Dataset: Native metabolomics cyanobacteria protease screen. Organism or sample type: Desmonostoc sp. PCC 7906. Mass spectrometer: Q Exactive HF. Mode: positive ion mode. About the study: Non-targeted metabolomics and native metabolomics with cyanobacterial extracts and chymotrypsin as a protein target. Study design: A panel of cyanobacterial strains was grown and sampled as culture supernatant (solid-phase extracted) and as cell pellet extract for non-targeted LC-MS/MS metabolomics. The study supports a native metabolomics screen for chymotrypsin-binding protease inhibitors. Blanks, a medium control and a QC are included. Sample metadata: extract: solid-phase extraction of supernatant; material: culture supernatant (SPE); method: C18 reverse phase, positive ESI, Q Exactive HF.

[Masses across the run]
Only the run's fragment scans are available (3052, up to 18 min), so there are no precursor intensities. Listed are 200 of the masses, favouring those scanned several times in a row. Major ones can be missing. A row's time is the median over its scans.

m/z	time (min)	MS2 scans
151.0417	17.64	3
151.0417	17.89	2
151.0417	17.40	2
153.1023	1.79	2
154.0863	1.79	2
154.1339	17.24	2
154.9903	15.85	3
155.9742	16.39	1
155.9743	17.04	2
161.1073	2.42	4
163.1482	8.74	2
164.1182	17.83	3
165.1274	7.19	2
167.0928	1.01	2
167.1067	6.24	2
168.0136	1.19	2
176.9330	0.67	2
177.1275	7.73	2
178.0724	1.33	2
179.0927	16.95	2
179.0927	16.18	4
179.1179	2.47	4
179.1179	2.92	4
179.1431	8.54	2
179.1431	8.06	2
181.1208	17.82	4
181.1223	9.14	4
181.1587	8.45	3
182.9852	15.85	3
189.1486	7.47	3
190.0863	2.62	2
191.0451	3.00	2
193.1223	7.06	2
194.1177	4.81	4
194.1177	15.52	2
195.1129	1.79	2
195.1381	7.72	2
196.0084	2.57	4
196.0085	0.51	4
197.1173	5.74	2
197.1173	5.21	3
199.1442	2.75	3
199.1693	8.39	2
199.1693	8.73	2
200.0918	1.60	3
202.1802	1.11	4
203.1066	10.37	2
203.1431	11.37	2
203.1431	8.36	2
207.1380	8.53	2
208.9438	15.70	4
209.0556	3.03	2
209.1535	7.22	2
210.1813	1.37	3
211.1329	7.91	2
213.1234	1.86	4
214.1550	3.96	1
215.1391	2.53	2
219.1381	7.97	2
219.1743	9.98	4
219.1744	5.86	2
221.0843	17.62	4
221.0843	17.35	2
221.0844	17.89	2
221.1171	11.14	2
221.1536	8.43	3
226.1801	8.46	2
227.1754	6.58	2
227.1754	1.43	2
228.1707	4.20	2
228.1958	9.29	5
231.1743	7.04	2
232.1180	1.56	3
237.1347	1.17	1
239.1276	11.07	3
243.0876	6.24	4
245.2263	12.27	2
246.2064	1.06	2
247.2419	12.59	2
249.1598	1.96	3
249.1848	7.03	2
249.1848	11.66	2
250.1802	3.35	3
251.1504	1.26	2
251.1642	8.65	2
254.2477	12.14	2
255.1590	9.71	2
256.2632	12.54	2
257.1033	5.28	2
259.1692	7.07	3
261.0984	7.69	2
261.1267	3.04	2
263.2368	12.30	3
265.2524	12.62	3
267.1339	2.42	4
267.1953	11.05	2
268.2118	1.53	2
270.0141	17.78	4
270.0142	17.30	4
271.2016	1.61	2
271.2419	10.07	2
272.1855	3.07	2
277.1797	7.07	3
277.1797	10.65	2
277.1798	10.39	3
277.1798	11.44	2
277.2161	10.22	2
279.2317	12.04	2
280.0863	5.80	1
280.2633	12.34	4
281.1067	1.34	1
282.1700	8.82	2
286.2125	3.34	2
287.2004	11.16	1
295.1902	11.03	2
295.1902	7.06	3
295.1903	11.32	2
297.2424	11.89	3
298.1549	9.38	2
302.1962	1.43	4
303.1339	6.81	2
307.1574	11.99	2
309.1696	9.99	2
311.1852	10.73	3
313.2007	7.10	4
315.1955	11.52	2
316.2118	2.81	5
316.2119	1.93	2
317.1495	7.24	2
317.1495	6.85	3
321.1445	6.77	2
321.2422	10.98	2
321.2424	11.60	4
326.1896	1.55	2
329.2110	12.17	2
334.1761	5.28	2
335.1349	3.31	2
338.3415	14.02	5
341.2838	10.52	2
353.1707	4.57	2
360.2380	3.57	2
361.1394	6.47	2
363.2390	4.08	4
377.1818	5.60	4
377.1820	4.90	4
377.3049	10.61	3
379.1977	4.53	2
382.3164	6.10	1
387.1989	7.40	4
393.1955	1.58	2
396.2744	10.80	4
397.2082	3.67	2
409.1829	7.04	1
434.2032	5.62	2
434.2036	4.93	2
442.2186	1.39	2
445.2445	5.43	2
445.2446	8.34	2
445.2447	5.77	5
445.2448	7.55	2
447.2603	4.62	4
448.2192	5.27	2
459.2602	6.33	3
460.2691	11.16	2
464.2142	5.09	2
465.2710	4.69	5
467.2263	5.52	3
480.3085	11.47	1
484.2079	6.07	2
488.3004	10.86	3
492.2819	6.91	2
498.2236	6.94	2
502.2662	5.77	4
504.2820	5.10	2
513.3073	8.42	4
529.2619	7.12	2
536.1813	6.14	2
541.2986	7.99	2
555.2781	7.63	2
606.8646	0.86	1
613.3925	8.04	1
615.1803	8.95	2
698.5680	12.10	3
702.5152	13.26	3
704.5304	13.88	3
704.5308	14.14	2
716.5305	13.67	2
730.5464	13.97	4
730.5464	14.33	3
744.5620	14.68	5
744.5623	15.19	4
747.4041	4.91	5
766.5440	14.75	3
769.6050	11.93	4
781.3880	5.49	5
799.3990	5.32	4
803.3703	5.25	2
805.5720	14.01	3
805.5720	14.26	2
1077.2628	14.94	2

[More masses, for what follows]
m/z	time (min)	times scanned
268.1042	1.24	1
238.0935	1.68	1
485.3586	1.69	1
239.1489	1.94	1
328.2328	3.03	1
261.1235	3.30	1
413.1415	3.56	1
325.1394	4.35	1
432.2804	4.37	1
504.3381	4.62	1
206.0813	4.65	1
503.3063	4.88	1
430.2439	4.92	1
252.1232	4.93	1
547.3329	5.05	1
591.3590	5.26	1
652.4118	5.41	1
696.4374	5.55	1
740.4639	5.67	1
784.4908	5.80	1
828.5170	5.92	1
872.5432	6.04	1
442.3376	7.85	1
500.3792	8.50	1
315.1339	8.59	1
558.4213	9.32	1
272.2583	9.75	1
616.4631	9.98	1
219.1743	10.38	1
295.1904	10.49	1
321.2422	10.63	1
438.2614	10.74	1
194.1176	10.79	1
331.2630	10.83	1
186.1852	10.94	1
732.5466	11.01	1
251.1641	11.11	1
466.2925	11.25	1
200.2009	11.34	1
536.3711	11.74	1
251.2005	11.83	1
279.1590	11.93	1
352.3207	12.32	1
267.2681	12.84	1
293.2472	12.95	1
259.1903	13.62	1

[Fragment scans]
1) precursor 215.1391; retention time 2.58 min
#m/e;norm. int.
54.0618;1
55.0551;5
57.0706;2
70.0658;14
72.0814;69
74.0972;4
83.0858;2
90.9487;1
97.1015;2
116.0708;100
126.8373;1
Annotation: Likely Valylproline, CC(C)C(N)C(=O)N1CCCC1C(=O)O or a close isomer (C10H18N2O3, [M+H]+). Class: Carboxylic acids and derivatives.
Assigned peaks: 116.0708: C5H10NO2+ loss of C5H9NO; 72.0814: C4H10N+; 70.0658: C4H8N+; 55.0551: C4H7+

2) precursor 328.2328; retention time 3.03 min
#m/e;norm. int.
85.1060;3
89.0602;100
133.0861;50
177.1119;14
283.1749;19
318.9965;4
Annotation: [M+NH4]+ of C14H30O7; best candidate, uncertain: CCOCCOCCOCCOCCOCCOCCO. Class: Organooxygen compounds.
Possible structures for C14H30O7 [M+NH4]+ (probability): 0.62 CCOCCOCCOCCOCCOCCOCCO; 0.38 none of these
Assigned peaks: 283.1749: C12H27O7+ loss of C2H7N; 177.1119: C8H17O4+; 133.0861: C6H13O3+; 89.0602: C4H9O2+

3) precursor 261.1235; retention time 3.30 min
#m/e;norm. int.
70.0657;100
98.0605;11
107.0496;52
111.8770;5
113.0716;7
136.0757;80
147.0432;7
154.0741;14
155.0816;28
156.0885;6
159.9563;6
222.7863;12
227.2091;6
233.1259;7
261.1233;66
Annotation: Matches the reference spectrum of cyclo(tyrosyl-prolyl). Formula C14H16N2O3, ion [M+H]+, structure O=C1C(Cc2ccc(O)cc2)N=C(O)C2CCCN12. Belongs to Organic acids and derivatives > Carboxylic acids and derivatives.
Assigned peaks: 261.1233: C14H17N2O3+ (precursor); 155.0816: C7H11N2O2+ from *C1N=C(O)C2CCCN2C1=O; 154.0741: C7H10N2O2+•; 136.0757: C8H10NO+ tyrosine immonium; 113.0716: C5H9N2O+; 107.0496: C7H7O+ hydroxybenzyl; 98.0605: C5H8NO+; 70.0657: C4H8N+ pyrrolinium (proline/pyrrolidine immonium)

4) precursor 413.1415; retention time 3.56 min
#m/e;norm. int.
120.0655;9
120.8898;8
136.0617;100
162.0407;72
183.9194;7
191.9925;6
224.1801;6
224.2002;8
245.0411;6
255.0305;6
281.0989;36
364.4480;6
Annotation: [M+H]+ of C15H20N6O8, probably N6-Threonylcarbamoyladenosine, CC(O)C(NC(=O)Nc1ncnc2c1ncn2C1OC(CO)C(O)C1O)C(=O)O. Class: Purine nucleosides.
Possible structures for C15H20N6O8 [M+H]+ (probability): 0.74 N6-Threonylcarbamoyladenosine, CC(O)C(NC(=O)Nc1ncnc2c1ncn2C1OC(CO)C(O)C1O)C(=O)O; 0.26 none of these
Assigned peaks: 281.0989: C9H17N2O8+; 245.0411: C8H9N2O7+; 120.0655: C4H10NO3+ from *NC(C(=O)O)C(C)O

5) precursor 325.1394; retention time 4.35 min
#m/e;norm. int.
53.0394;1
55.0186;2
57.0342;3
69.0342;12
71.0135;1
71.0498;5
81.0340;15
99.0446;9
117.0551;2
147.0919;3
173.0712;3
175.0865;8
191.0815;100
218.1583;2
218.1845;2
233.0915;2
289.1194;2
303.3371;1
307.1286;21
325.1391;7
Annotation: [M+H]+ of C15H20N2O6, probably Quinoxalinedione + 2Methyl +, Cc1cc2[nH]c(=O)c(=O)n(CC(O)C(O)C(O)CO)c2cc1C. Class: Diazanaphthalenes.
Possible structures for C15H20N2O6 [M+H]+ (probability): 0.84 Quinoxalinedione + 2Methyl +, Cc1cc2[nH]c(=O)c(=O)n(CC(O)C(O)C(O)CO)c2cc1C; 0.16 none of these
Assigned peaks: 325.1391: C15H21N2O6+ (precursor); 191.0815: C10H11N2O2+ from *n1c(=O)c(=O)[nH]c2cc(C)c(C)cc21; 175.0865: C10H11N2O+; 99.0446: C5H7O2+; 81.0340: C5H5O+; 71.0498: C4H7O+; 69.0342: C4H5O+

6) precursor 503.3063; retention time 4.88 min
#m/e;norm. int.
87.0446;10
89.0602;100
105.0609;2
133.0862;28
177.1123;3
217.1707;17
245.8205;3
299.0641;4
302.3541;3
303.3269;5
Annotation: [M+H]+ of C22H46O12, probably undecaethylene glycol, OCCOCCOCCOCCOCCOCCOCCOCCOCCOCCOCCO. Class: Organooxygen compounds.
Possible structures for C22H46O12 [M+H]+ (probability): 0.85 undecaethylene glycol, OCCOCCOCCOCCOCCOCCOCCOCCOCCOCCOCCO; 0.15 none of these
Assigned peaks: 133.0862: C6H13O3+ from *CCOCCOCCO; 89.0602: C4H9O2+ from *CCOCCO; 87.0446: C4H7O2+

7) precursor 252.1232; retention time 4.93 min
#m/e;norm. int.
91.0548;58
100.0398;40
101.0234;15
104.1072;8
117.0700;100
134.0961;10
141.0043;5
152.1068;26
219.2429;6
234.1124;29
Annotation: [M+H]+ of C13H17NO4; best candidate, uncertain: O=C(O)CCC(=O)NC(CO)Cc1ccccc1. Class: Benzene and substituted derivatives.
Possible structures for C13H17NO4 [M+H]+ (probability): 0.67 O=C(O)CCC(=O)NC(CO)Cc1ccccc1; 0.33 none of these
Assigned peaks: 234.1124: C13H16NO3+ loss of H2O; 152.1068: C9H14NO+; 134.0961: C9H12N+; 117.0700: C9H9+; 104.1072: C5H14NO+; 101.0234: C4H5O3+; 100.0398: C4H6NO2+; 91.0548: C7H7+

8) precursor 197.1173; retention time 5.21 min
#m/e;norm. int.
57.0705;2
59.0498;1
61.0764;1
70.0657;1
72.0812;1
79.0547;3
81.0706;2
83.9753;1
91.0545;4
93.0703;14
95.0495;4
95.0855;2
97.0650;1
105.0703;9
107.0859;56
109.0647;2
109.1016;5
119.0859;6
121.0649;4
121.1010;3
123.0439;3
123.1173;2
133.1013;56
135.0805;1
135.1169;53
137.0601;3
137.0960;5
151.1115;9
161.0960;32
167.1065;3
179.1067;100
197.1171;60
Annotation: Level 2: Loliolide | C11H16O3 | [M+H]+ | C12(C)CC(O)CC(C)(C)C1=CC(=O)O2. (Benzofurans).
Assigned peaks: 197.1171: C11H17O3+ (precursor); 179.1067: C11H15O2+ loss of H2O; 161.0960: C11H13O+ loss of 2 H2O; 151.1115: C10H15O+ loss of CH2O2; 137.0960: C9H13O+ loss of C2H4O2; 137.0601: C8H9O2+ loss of C3H8O; 135.1169: C10H15+ loss of CH2O3; 135.0805: C9H11O+ loss of C2H6O2; 133.1013: C10H13+ loss of CH2O2 + H2O; 123.1173: C9H15+ loss of C2H2O3; 123.0439: C7H7O2+ loss of C4H10O; 121.0649: C8H9O+ loss of C3H8O2; 119.0859: C9H11+ loss of C2H6O3; 109.1016: C8H13+ loss of C3H4O3; 109.0647: C7H9O+ loss of C4H8O2; 107.0859: C8H11+ loss of C3H6O3; 105.0703: C8H9+ loss of C3H8O3; 95.0855: C7H11+; 95.0495: C6H7O+; 93.0703: C7H9+; 91.0545: C7H7+; 81.0706: C6H9+; 79.0547: C6H7+

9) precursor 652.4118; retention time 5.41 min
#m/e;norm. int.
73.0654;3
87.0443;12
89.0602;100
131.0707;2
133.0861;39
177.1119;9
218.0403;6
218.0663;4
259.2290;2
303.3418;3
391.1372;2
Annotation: Tentative: HO-PEG14-OH (C28H58O15, [M+NH4]+), C(O)COCCOCCOCCOCCOCCOCCOCCOCCOCCOCCOCCOCCOCCO, or a close isomer.
Assigned peaks: 177.1119: C8H17O4+; 133.0861: C6H13O3+; 131.0707: C6H11O3+; 89.0602: C4H9O2+; 87.0443: C4H7O2+; 73.0654: C4H9O+

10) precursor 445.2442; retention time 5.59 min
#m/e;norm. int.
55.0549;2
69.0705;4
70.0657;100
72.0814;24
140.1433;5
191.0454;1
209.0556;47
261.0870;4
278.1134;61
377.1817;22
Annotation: Tentatively deprenylmuscoride A, C=CC(C)(C)NC(C(=O)N1CCCC1c1nc(-c2nc(C(=O)O)c(C)o2)c(C)o1)C(C)C or a related isomer (C23H32N4O5, [M+H]+). Class: Carboxylic acids and derivatives.
Possible structures for C23H32N4O5 [M+H]+ (probability): 0.43 deprenylmuscoride A, C=CC(C)(C)NC(C(=O)N1CCCC1c1nc(-c2nc(C(=O)O)c(C)o2)c(C)o1)C(C)C; 0.04 CC(C)=CCNC(C(=O)N1CCCC1c1nc(-c2nc(C(=O)O)c(C)o2)c(C)o1)C(C)C (in silico); 0.53 none of these
Assigned peaks: 377.1817: C18H25N4O5+ loss of C5H8; 278.1134: C13H16N3O4+; 261.0870: C13H13N2O4+; 209.0556: C9H9N2O4+; 140.1433: C9H18N+; 72.0814: C4H10N+; 70.0657: C4H8N+; 69.0705: C5H9+

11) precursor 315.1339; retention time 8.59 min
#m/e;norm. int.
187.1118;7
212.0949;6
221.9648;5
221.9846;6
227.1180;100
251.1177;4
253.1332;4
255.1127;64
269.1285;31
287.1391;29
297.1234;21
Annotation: Tentatively C=CC1=C(C)C(=O)NC1=Cc1[nH]c(C=O)c(CCC(=O)O)c1C or a related isomer (C17H18N2O4, [M+H]+). Class: Tetrapyrroles and derivatives.
Possible structures for C17H18N2O4 [M+H]+ (probability): 0.23 C=CC1=C(C)C(=O)NC1=Cc1[nH]c(C=O)c(CCC(=O)O)c1C; 0.23 C=CC1=C(C)C(=Cc2[nH]c(C=O)c(CCC(=O)O)c2C)NC1=O; 0.54 none of these
Assigned peaks: 297.1234: C17H17N2O3+ loss of H2O; 287.1391: C16H19N2O3+ loss of CO; 269.1285: C16H17N2O2+ loss of CH2O2; 255.1127: C15H15N2O2+ loss of C2H4O2; 251.1177: C16H15N2O+ loss of CH2O2 + H2O; 227.1180: C14H15N2O+ loss of C3H4O3; 187.1118: C13H15O+

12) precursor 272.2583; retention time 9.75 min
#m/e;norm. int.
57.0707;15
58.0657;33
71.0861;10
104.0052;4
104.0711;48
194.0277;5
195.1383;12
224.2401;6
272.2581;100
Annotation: Likely 2-(Dodecyldimethylammonio)acetate, CCCCCCCCCCCC[N+](C)(C)CC(=O)[O-] or a close isomer (C16H33NO2, [M+H]+). Class: Carboxylic acids and derivatives.
Assigned peaks: 272.2581: C16H34NO2+ (precursor); 104.0711: C4H10NO2+; 71.0861: C5H11+; 58.0657: C3H8N+; 57.0707: C4H9+

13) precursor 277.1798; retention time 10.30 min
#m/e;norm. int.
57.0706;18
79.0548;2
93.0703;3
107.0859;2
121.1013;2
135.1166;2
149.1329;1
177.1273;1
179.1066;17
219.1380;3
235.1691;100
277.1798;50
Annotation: Tentatively (2,6-ditert-butyl-4-formylphenyl) acetate, CC(=O)Oc1c(C(C)(C)C)cc(C=O)cc1C(C)(C)C or a related isomer (C17H24O3, [M+H]+).
Possible structures for C17H24O3 [M+H]+ (probability): 0.21 (2,6-ditert-butyl-4-formylphenyl) acetate, CC(=O)Oc1c(C(C)(C)C)cc(C=O)cc1C(C)(C)C; 0.05 (2,4-ditert-butyl-6-formylphenyl) acetate, CC(=O)Oc1c(C=O)cc(C(C)(C)C)cc1C(C)(C)C; 0.03 (3,6-ditert-butyl-2-formylphenyl) acetate, CC(=O)Oc1c(C(C)(C)C)ccc(C(C)(C)C)c1C=O; 0.03 CC(=O)OC=C1C=C(C(C)(C)C)C(=O)C(C(C)(C)C)=C1; 0.68 none of these
Assigned peaks: 277.1798: C17H25O3+ (precursor); 235.1691: C15H23O2+ loss of C2H2O; 179.1066: C11H15O2+ loss of C6H10O; 57.0706: C4H9+

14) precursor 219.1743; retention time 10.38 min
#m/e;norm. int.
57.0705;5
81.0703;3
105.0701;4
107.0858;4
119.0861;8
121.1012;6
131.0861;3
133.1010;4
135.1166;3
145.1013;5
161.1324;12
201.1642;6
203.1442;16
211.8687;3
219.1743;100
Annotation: [M+H-H2O]+ of C15H24O2; best candidate, uncertain: 3,5-Di-tert-butyl-4-hydroxybenzyl alcohol, CC(C)(C)c1cc(CO)cc(C(C)(C)C)c1O. Class: Benzene and substituted derivatives.
Possible structures for C15H24O2 [M+H-H2O]+ (probability): 0.61 3,5-Di-tert-butyl-4-hydroxybenzyl alcohol, CC(C)(C)c1cc(CO)cc(C(C)(C)C)c1O; 0.03 2,6-di-tert-butyl-4-methoxyphenol, COc1cc(C(C)(C)C)c(O)c(C(C)(C)C)c1; 0.36 none of these
Assigned peaks: 219.1743: C15H23O+ (precursor); 203.1442: C14H19O+ loss of CH4; 201.1642: C15H21+ loss of H2O; 161.1324: C12H17+ loss of C3H6O; 145.1013: C11H13+ loss of C4H10O; 135.1166: C10H15+ loss of C5H8O; 133.1010: C10H13+ loss of C5H10O; 131.0861: C10H11+ loss of C5H12O; 121.1012: C9H13+ loss of C6H10O; 119.0861: C9H11+; 107.0858: C8H11+; 105.0701: C8H9+; 81.0703: C6H9+; 57.0705: C4H9+

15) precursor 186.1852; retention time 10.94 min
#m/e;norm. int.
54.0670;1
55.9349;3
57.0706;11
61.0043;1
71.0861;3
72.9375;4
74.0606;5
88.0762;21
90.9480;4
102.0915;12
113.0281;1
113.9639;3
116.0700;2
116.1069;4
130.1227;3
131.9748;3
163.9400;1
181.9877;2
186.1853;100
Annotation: Tentatively undecanamide, CCCCCCCCCCC(N)=O or a related isomer (C11H23NO, [M+H]+).
Assigned peaks: 186.1853: C11H24NO+ (precursor); 130.1227: C7H16NO+ loss of C4H8; 116.1069: C6H14NO+ loss of C5H10; 102.0915: C5H12NO+ loss of C6H12; 88.0762: C4H10NO+ loss of C7H14; 74.0606: C3H8NO+; 71.0861: C5H11+; 57.0706: C4H9+

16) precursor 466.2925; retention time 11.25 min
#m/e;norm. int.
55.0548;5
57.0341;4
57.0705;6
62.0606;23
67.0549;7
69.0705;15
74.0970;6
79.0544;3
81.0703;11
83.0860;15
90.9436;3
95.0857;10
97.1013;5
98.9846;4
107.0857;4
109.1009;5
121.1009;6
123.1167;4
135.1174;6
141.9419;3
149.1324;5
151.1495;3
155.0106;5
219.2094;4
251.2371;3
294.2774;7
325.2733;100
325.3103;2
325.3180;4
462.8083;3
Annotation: Fragments are those of a lysophosphatidylethanolamine. Mass fits LPE 17:1, C22H44NO7P, as [M+H]+. The chain is known only by its carbons and double bonds.
Assigned peaks: 155.0106: C3H8O5P+; 149.1324: C11H17+; 135.1174: C10H15+; 121.1009: C9H13+; 109.1009: C8H13+; 98.9846: H4O4P+; 97.1013: C7H13+; 95.0857: C7H11+; 83.0860: C6H11+; 81.0703: C6H9+; 74.0970: C4H12N+; 69.0705: C5H9+; 67.0549: C5H7+; 62.0606: C2H8NO+; 57.0705: C4H9+; 57.0341: C3H5O+; 55.0548: C4H7+

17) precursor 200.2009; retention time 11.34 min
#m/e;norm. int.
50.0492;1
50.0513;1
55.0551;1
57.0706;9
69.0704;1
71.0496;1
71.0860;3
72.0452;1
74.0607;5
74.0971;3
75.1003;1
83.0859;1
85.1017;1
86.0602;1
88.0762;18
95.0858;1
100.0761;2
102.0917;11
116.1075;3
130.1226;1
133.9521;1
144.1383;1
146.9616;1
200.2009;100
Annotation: Likely Dodecanamide, CCCCCCCCCCCC(N)=O or a close isomer (C12H25NO, [M+H]+). Class: Fatty Acyls.
Assigned peaks: 200.2009: C12H26NO+ (precursor); 144.1383: C8H18NO+ loss of C4H8; 130.1226: C7H16NO+ loss of C5H10; 116.1075: C6H14NO+ loss of C6H12; 102.0917: C5H12NO+ loss of C7H14; 100.0761: C5H10NO+; 95.0858: C7H11+; 88.0762: C4H10NO+; 86.0602: C4H8NO+; 85.1017: C6H13+; 83.0859: C6H11+; 74.0971: C4H12N+; 74.0607: C3H8NO+; 71.0860: C5H11+; 71.0496: C4H7O+; 69.0704: C5H9+; 57.0706: C4H9+; 55.0551: C4H7+

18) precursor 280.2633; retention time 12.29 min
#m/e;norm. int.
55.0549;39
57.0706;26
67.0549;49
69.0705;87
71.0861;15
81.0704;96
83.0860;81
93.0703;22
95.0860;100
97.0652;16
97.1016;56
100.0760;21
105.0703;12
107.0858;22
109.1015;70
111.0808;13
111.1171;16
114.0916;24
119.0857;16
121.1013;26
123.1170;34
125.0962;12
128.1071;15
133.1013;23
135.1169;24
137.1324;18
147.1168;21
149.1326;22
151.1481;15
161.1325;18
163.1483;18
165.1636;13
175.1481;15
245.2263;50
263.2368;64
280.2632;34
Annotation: A weak lead: FA 18:2 amide, C18H33NO, [M+H]+.
Assigned peaks: 280.2632: C18H34NO+ (precursor); 263.2368: C18H31O+ loss of NH3; 245.2263: C18H29+ loss of H2O + NH3; 165.1636: C12H21+; 163.1483: C12H19+; 151.1481: C11H19+; 149.1326: C11H17+; 147.1168: C11H15+; 137.1324: C10H17+; 135.1169: C10H15+; 133.1013: C10H13+; 128.1071: C7H14NO+; 125.0962: C8H13O+; 123.1170: C9H15+; 121.1013: C9H13+; 119.0857: C9H11+; 114.0916: C6H12NO+; 111.1171: C8H15+; 111.0808: C7H11O+; 109.1015: C8H13+; 107.0858: C8H11+; 105.0703: C8H9+; 100.0760: C5H10NO+; 97.1016: C7H13+; 97.0652: C6H9O+; 95.0860: C7H11+; 93.0703: C7H9+; 83.0860: C6H11+; 81.0704: C6H9+; 71.0861: C5H11+; 69.0705: C5H9+; 67.0549: C5H7+; 57.0706: C4H9+; 55.0549: C4H7+

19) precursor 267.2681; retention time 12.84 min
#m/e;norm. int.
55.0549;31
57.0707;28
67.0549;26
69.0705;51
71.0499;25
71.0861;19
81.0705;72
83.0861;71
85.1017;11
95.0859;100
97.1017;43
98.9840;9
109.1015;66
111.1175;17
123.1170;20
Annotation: A weak lead: FOH 18:2, C18H34O, [M+H]+.
Assigned peaks: 123.1170: C9H15+; 111.1175: C8H15+; 109.1015: C8H13+; 97.1017: C7H13+; 95.0859: C7H11+; 85.1017: C6H13+; 83.0861: C6H11+; 81.0705: C6H9+; 71.0861: C5H11+; 71.0499: C4H7O+; 69.0705: C5H9+; 67.0549: C5H7+; 57.0707: C4H9+; 55.0549: C4H7+

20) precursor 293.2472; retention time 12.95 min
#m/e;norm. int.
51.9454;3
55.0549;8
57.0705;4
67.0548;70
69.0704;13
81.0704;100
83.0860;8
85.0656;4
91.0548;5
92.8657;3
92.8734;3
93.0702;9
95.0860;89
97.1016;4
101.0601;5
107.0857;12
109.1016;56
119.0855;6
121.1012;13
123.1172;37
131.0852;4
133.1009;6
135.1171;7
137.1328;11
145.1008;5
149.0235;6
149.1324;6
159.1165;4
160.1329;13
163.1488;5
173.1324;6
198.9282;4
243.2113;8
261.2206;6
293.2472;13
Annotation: A weak lead: FA 18:3 methyl ester, C19H32O2, [M+H]+.
Assigned peaks: 293.2472: C19H33O2+ (precursor); 243.2113: C18H27+; 163.1488: C12H19+; 149.1324: C11H17+; 145.1008: C11H13+; 137.1328: C10H17+; 135.1171: C10H15+; 133.1009: C10H13+; 123.1172: C9H15+; 121.1012: C9H13+; 119.0855: C9H11+; 109.1016: C8H13+; 107.0857: C8H11+; 101.0601: C5H9O2+; 95.0860: C7H11+; 93.0702: C7H9+; 91.0548: C7H7+; 83.0860: C6H11+; 81.0704: C6H9+; 69.0704: C5H9+; 67.0548: C5H7+; 55.0549: C4H7+

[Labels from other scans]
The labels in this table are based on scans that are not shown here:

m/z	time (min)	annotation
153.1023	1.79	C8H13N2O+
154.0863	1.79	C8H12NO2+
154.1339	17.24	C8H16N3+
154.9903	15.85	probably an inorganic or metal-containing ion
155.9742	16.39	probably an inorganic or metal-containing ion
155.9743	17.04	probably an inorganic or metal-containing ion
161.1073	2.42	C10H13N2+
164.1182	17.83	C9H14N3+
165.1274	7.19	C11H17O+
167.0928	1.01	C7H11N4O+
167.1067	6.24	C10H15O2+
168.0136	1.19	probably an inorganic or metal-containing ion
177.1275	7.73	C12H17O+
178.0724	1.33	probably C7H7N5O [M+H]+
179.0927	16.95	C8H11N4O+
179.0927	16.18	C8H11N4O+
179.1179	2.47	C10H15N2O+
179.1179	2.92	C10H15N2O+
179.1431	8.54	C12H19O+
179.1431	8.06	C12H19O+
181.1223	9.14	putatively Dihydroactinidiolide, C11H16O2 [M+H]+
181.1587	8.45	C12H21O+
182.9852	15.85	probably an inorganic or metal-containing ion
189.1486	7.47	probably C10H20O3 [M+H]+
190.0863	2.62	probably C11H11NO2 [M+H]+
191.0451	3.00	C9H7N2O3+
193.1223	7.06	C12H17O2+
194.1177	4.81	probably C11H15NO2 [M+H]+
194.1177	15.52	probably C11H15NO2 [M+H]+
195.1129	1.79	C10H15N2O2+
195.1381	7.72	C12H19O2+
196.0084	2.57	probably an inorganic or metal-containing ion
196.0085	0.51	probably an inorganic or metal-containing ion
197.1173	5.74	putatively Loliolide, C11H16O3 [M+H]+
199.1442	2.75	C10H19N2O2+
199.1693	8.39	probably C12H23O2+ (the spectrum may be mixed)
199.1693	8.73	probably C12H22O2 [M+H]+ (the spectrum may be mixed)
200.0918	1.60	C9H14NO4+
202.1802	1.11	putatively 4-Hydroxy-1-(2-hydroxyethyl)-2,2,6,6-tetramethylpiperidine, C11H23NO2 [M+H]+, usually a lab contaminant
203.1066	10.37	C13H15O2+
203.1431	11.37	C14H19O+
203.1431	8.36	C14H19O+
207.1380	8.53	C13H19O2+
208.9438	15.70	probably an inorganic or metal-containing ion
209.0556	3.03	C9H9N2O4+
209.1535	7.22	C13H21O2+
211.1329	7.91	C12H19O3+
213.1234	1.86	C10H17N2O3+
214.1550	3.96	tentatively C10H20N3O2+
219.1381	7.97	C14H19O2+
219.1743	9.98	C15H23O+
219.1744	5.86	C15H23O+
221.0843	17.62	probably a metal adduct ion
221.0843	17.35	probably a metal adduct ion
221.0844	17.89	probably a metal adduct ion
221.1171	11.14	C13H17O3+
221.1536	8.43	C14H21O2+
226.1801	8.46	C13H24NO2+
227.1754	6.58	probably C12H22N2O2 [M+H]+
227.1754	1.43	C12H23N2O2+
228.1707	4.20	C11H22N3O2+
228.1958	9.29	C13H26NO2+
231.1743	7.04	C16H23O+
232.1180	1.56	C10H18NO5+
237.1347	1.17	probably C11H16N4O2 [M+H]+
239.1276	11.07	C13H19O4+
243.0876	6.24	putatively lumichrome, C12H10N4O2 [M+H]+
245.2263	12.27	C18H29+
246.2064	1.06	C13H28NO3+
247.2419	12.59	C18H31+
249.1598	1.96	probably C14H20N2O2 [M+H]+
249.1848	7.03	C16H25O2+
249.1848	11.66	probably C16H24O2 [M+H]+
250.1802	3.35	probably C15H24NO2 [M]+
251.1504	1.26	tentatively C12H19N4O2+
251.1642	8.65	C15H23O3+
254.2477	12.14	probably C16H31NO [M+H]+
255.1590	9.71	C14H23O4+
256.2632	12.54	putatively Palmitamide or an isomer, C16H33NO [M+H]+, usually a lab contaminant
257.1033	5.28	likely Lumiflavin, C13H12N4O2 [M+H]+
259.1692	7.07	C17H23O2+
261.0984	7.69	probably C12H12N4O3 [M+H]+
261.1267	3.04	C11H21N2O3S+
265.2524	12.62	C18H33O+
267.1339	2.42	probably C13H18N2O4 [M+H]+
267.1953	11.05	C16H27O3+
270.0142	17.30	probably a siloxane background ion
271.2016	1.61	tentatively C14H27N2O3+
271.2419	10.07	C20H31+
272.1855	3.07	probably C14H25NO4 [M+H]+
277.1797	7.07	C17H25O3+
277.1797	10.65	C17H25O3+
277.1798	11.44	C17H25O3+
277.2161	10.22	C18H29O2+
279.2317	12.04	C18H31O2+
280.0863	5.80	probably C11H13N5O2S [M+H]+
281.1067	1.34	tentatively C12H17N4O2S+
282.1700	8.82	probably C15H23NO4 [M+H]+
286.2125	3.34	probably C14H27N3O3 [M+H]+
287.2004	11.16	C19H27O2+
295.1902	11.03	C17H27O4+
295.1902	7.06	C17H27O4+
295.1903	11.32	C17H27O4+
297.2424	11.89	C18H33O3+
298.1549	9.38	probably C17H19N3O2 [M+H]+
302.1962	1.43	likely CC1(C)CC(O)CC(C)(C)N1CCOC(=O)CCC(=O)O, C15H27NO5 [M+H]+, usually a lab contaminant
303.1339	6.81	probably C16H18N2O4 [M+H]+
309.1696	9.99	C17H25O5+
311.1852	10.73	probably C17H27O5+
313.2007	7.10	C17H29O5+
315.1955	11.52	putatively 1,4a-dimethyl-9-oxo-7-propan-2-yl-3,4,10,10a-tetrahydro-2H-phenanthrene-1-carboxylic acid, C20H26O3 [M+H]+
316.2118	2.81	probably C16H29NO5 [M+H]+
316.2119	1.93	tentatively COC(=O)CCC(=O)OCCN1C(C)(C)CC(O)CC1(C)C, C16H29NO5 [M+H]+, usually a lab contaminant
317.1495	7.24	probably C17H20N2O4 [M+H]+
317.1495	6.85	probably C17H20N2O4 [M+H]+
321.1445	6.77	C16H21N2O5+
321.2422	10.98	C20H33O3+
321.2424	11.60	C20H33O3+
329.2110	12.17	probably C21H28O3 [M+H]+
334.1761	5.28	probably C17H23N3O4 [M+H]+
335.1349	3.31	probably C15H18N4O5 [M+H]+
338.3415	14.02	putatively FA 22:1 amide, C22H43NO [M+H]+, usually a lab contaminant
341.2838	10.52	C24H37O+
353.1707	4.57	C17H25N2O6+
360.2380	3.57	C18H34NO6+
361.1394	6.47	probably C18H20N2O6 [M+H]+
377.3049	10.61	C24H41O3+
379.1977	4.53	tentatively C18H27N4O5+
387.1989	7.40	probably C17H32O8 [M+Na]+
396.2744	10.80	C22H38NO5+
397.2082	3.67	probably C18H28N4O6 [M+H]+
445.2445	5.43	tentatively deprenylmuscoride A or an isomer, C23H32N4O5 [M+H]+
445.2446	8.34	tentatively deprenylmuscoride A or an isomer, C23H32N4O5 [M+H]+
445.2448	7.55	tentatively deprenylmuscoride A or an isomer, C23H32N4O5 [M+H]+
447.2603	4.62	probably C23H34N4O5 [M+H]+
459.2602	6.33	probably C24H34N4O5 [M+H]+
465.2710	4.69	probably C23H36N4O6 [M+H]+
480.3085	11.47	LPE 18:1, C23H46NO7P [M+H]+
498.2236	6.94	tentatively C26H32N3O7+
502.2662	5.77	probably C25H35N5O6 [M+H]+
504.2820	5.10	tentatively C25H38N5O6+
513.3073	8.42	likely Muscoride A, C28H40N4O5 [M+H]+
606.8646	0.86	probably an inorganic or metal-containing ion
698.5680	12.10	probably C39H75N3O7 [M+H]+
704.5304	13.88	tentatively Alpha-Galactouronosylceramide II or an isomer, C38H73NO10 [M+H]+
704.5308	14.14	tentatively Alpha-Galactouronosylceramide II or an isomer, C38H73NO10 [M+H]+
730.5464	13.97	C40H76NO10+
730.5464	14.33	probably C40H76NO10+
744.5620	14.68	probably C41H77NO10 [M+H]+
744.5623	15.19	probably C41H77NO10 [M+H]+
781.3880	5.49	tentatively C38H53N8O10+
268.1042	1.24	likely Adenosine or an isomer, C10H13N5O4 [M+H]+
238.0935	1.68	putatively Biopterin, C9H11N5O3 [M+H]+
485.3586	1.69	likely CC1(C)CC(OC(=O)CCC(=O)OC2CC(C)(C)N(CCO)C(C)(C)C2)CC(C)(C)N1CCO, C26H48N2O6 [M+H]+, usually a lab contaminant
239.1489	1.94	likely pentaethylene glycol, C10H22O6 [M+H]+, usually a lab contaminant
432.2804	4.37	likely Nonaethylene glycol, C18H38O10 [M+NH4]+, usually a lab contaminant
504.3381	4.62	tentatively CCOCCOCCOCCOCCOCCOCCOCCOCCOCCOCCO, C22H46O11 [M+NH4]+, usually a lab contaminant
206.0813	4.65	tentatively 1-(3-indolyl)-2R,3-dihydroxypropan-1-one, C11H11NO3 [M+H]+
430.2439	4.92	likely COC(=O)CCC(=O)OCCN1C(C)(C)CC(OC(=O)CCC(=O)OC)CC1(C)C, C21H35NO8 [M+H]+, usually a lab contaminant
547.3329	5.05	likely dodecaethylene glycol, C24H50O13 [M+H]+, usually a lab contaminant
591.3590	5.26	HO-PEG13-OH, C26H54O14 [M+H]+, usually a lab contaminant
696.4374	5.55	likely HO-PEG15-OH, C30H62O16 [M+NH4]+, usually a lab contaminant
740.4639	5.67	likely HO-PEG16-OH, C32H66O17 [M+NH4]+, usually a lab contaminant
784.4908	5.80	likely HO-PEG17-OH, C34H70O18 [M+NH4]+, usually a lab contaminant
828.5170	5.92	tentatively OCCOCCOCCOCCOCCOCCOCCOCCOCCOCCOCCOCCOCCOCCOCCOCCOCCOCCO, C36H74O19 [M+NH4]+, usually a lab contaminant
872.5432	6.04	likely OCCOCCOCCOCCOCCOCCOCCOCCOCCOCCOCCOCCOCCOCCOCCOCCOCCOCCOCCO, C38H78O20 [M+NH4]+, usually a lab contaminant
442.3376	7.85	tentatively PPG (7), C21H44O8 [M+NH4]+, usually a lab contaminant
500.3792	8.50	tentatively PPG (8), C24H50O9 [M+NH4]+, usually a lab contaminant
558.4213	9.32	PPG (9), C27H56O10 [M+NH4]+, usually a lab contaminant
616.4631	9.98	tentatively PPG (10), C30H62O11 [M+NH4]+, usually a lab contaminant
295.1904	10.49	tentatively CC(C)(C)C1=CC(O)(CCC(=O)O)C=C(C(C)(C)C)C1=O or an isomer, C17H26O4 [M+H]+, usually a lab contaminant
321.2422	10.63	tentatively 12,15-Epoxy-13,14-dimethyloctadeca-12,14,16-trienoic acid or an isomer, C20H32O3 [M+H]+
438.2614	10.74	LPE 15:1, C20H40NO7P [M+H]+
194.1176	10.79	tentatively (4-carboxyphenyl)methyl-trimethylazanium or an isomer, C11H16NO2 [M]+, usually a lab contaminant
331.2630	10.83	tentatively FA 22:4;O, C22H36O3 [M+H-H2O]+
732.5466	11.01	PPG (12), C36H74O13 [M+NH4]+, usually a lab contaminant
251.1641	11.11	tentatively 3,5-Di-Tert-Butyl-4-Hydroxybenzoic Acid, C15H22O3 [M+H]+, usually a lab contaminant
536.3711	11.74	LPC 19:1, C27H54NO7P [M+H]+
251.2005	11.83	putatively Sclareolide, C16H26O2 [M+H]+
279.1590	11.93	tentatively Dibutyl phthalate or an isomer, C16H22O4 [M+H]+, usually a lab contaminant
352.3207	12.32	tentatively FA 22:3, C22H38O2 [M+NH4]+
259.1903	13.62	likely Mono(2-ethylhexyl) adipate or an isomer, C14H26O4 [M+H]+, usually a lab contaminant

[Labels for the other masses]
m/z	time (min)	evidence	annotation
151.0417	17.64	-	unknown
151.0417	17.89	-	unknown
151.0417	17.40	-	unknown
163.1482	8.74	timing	probably [M+H-2H2O]+ of the molecule that gives 199.1693 (C12H22O2)
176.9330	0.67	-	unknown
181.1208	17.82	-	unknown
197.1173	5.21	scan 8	putatively Loliolide, C11H16O3 [M+H]+
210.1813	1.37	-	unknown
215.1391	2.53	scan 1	likely Valylproline or an isomer, C10H18N2O3 [M+H]+
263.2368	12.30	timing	probably [M+H-NH3]+ of the molecule that gives 280.2633 (tentatively FA 18:2 amide)
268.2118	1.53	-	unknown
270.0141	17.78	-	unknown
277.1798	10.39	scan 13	tentatively (2,6-ditert-butyl-4-formylphenyl) acetate or an isomer, C17H24O3 [M+H]+, usually a lab contaminant
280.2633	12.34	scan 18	tentatively FA 18:2 amide, C18H33NO [M+H]+
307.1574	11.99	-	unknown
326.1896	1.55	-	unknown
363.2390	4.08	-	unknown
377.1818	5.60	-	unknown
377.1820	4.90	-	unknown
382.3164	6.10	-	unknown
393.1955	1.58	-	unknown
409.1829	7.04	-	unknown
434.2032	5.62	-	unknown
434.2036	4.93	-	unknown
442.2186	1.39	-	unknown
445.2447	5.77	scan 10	tentatively deprenylmuscoride A or an isomer, C23H32N4O5 [M+H]+
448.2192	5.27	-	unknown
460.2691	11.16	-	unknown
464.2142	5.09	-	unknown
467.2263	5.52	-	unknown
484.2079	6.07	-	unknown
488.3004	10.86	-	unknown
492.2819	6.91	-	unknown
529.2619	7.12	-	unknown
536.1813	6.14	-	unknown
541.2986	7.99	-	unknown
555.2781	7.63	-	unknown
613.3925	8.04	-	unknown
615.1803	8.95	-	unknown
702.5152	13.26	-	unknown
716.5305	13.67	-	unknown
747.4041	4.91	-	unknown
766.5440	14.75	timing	probably [M+Na]+ of the molecule that gives 744.5620 (C41H77NO10)
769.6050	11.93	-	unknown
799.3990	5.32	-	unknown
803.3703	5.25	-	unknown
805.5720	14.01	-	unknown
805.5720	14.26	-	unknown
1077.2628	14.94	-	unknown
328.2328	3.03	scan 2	tentatively CCOCCOCCOCCOCCOCCOCCO, C14H30O7 [M+NH4]+, usually a lab contaminant
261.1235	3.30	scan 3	putatively cyclo(tyrosyl-prolyl), C14H16N2O3 [M+H]+
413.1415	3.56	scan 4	likely N6-Threonylcarbamoyladenosine, C15H20N6O8 [M+H]+
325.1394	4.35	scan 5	likely Quinoxalinedione + 2Methyl +, C15H20N2O6 [M+H]+
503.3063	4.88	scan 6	likely undecaethylene glycol, C22H46O12 [M+H]+, usually a lab contaminant
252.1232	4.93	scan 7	tentatively O=C(O)CCC(=O)NC(CO)Cc1ccccc1, C13H17NO4 [M+H]+
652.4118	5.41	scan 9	tentatively HO-PEG14-OH or an isomer, C28H58O15 [M+NH4]+, usually a lab contaminant
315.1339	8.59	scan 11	tentatively C=CC1=C(C)C(=O)NC1=Cc1[nH]c(C=O)c(CCC(=O)O)c1C or an isomer, C17H18N2O4 [M+H]+
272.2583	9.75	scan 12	likely 2-(Dodecyldimethylammonio)acetate or an isomer, C16H33NO2 [M+H]+, usually a lab contaminant
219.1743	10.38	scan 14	tentatively 3,5-Di-tert-butyl-4-hydroxybenzyl alcohol, C15H24O2 [M+H-H2O]+, usually a lab contaminant
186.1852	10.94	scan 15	tentatively undecanamide or an isomer, C11H23NO [M+H]+
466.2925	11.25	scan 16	LPE 17:1, C22H44NO7P [M+H]+
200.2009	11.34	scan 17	likely Dodecanamide or an isomer, C12H25NO [M+H]+, usually a lab contaminant
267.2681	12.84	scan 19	tentatively FOH 18:2, C18H34O [M+H]+
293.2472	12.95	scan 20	tentatively FA 18:3 methyl ester, C19H32O2 [M+H]+

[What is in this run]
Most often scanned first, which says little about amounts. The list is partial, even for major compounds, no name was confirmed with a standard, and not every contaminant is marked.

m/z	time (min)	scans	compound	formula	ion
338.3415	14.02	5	putatively FA 22:1 amide, usually a lab contaminant	C22H43NO	[M+H]+
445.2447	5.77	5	tentatively deprenylmuscoride A or an isomer	C23H32N4O5	[M+H]+
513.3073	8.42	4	likely Muscoride A	C28H40N4O5	[M+H]+
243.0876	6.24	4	putatively lumichrome	C12H10N4O2	[M+H]+
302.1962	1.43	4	likely CC1(C)CC(O)CC(C)(C)N1CCOC(=O)CCC(=O)O, usually a lab contaminant	C15H27NO5	[M+H]+
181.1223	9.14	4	putatively Dihydroactinidiolide	C11H16O2	[M+H]+
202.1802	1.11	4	putatively 4-Hydroxy-1-(2-hydroxyethyl)-2,2,6,6-tetramethylpiperidine, usually a lab contaminant	C11H23NO2	[M+H]+
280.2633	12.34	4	tentatively FA 18:2 amide	C18H33NO	[M+H]+
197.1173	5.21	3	putatively Loliolide	C11H16O3	[M+H]+
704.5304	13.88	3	tentatively Alpha-Galactouronosylceramide II or an isomer	C38H73NO10	[M+H]+
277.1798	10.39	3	tentatively (2,6-ditert-butyl-4-formylphenyl) acetate or an isomer, usually a lab contaminant	C17H24O3	[M+H]+
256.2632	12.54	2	putatively Palmitamide or an isomer, usually a lab contaminant	C16H33NO	[M+H]+
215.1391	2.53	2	likely Valylproline or an isomer	C10H18N2O3	[M+H]+
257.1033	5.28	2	likely Lumiflavin	C13H12N4O2	[M+H]+
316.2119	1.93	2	tentatively COC(=O)CCC(=O)OCCN1C(C)(C)CC(O)CC1(C)C, usually a lab contaminant	C16H29NO5	[M+H]+
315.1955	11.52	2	putatively 1,4a-dimethyl-9-oxo-7-propan-2-yl-3,4,10,10a-tetrahydro-2H-phenanthrene-1-carboxylic acid	C20H26O3	[M+H]+
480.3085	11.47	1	LPE 18:1	C23H46NO7P	[M+H]+
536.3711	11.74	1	LPC 19:1	C27H54NO7P	[M+H]+
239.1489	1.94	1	likely pentaethylene glycol, usually a lab contaminant	C10H22O6	[M+H]+
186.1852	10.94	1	tentatively undecanamide or an isomer	C11H23NO	[M+H]+
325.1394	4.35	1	likely Quinoxalinedione + 2Methyl +	C15H20N2O6	[M+H]+
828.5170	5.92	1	tentatively OCCOCCOCCOCCOCCOCCOCCOCCOCCOCCOCCOCCOCCOCCOCCOCCOCCOCCO, usually a lab contaminant	C36H74O19	[M+NH4]+
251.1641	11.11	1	tentatively 3,5-Di-Tert-Butyl-4-Hydroxybenzoic Acid, usually a lab contaminant	C15H22O3	[M+H]+
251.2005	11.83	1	putatively Sclareolide	C16H26O2	[M+H]+
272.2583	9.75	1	likely 2-(Dodecyldimethylammonio)acetate or an isomer, usually a lab contaminant	C16H33NO2	[M+H]+
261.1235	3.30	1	putatively cyclo(tyrosyl-prolyl)	C14H16N2O3	[M+H]+
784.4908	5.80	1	likely HO-PEG17-OH, usually a lab contaminant	C34H70O18	[M+NH4]+
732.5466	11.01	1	PPG (12), usually a lab contaminant	C36H74O13	[M+NH4]+
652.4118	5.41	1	tentatively HO-PEG14-OH or an isomer, usually a lab contaminant	C28H58O15	[M+NH4]+
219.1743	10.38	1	tentatively 3,5-Di-tert-butyl-4-hydroxybenzyl alcohol, usually a lab contaminant	C15H24O2	[M+H-H2O]+
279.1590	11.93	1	tentatively Dibutyl phthalate or an isomer, usually a lab contaminant	C16H22O4	[M+H]+
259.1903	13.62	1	likely Mono(2-ethylhexyl) adipate or an isomer, usually a lab contaminant	C14H26O4	[M+H]+
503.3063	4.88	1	likely undecaethylene glycol, usually a lab contaminant	C22H46O12	[M+H]+
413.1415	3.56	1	likely N6-Threonylcarbamoyladenosine	C15H20N6O8	[M+H]+
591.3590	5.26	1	HO-PEG13-OH, usually a lab contaminant	C26H54O14	[M+H]+
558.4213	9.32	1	PPG (9), usually a lab contaminant	C27H56O10	[M+NH4]+
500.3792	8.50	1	tentatively PPG (8), usually a lab contaminant	C24H50O9	[M+NH4]+
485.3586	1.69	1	likely CC1(C)CC(OC(=O)CCC(=O)OC2CC(C)(C)N(CCO)C(C)(C)C2)CC(C)(C)N1CCO, usually a lab contaminant	C26H48N2O6	[M+H]+
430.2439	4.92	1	likely COC(=O)CCC(=O)OCCN1C(C)(C)CC(OC(=O)CCC(=O)OC)CC1(C)C, usually a lab contaminant	C21H35NO8	[M+H]+
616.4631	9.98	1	tentatively PPG (10), usually a lab contaminant	C30H62O11	[M+NH4]+
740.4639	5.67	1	likely HO-PEG16-OH, usually a lab contaminant	C32H66O17	[M+NH4]+
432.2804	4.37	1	likely Nonaethylene glycol, usually a lab contaminant	C18H38O10	[M+NH4]+
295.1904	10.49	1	tentatively CC(C)(C)C1=CC(O)(CCC(=O)O)C=C(C(C)(C)C)C1=O or an isomer, usually a lab contaminant	C17H26O4	[M+H]+
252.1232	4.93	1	tentatively O=C(O)CCC(=O)NC(CO)Cc1ccccc1	C13H17NO4	[M+H]+
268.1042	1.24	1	likely Adenosine or an isomer	C10H13N5O4	[M+H]+
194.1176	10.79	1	tentatively (4-carboxyphenyl)methyl-trimethylazanium or an isomer, usually a lab contaminant	C11H16NO2	[M]+
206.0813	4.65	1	tentatively 1-(3-indolyl)-2R,3-dihydroxypropan-1-one	C11H11NO3	[M+H]+
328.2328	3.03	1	tentatively CCOCCOCCOCCOCCOCCOCCO, usually a lab contaminant	C14H30O7	[M+NH4]+
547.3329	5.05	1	likely dodecaethylene glycol, usually a lab contaminant	C24H50O13	[M+H]+
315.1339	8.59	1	tentatively C=CC1=C(C)C(=O)NC1=Cc1[nH]c(C=O)c(CCC(=O)O)c1C or an isomer	C17H18N2O4	[M+H]+
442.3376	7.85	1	tentatively PPG (7), usually a lab contaminant	C21H44O8	[M+NH4]+
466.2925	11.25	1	LPE 17:1	C22H44NO7P	[M+H]+
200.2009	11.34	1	likely Dodecanamide or an isomer, usually a lab contaminant	C12H25NO	[M+H]+
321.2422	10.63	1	tentatively 12,15-Epoxy-13,14-dimethyloctadeca-12,14,16-trienoic acid or an isomer	C20H32O3	[M+H]+
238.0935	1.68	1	putatively Biopterin	C9H11N5O3	[M+H]+
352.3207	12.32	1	tentatively FA 22:3	C22H38O2	[M+NH4]+
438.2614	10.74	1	LPE 15:1	C20H40NO7P	[M+H]+
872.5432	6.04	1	likely OCCOCCOCCOCCOCCOCCOCCOCCOCCOCCOCCOCCOCCOCCOCCOCCOCCOCCOCCO, usually a lab contaminant	C38H78O20	[M+NH4]+
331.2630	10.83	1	tentatively FA 22:4;O	C22H36O3	[M+H-H2O]+
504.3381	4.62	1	tentatively CCOCCOCCOCCOCCOCCOCCOCCOCCOCCOCCO, usually a lab contaminant	C22H46O11	[M+NH4]+
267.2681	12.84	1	tentatively FOH 18:2	C18H34O	[M+H]+
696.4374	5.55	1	likely HO-PEG15-OH, usually a lab contaminant	C30H62O16	[M+NH4]+
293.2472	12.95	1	tentatively FA 18:3 methyl ester	C19H32O2	[M+H]+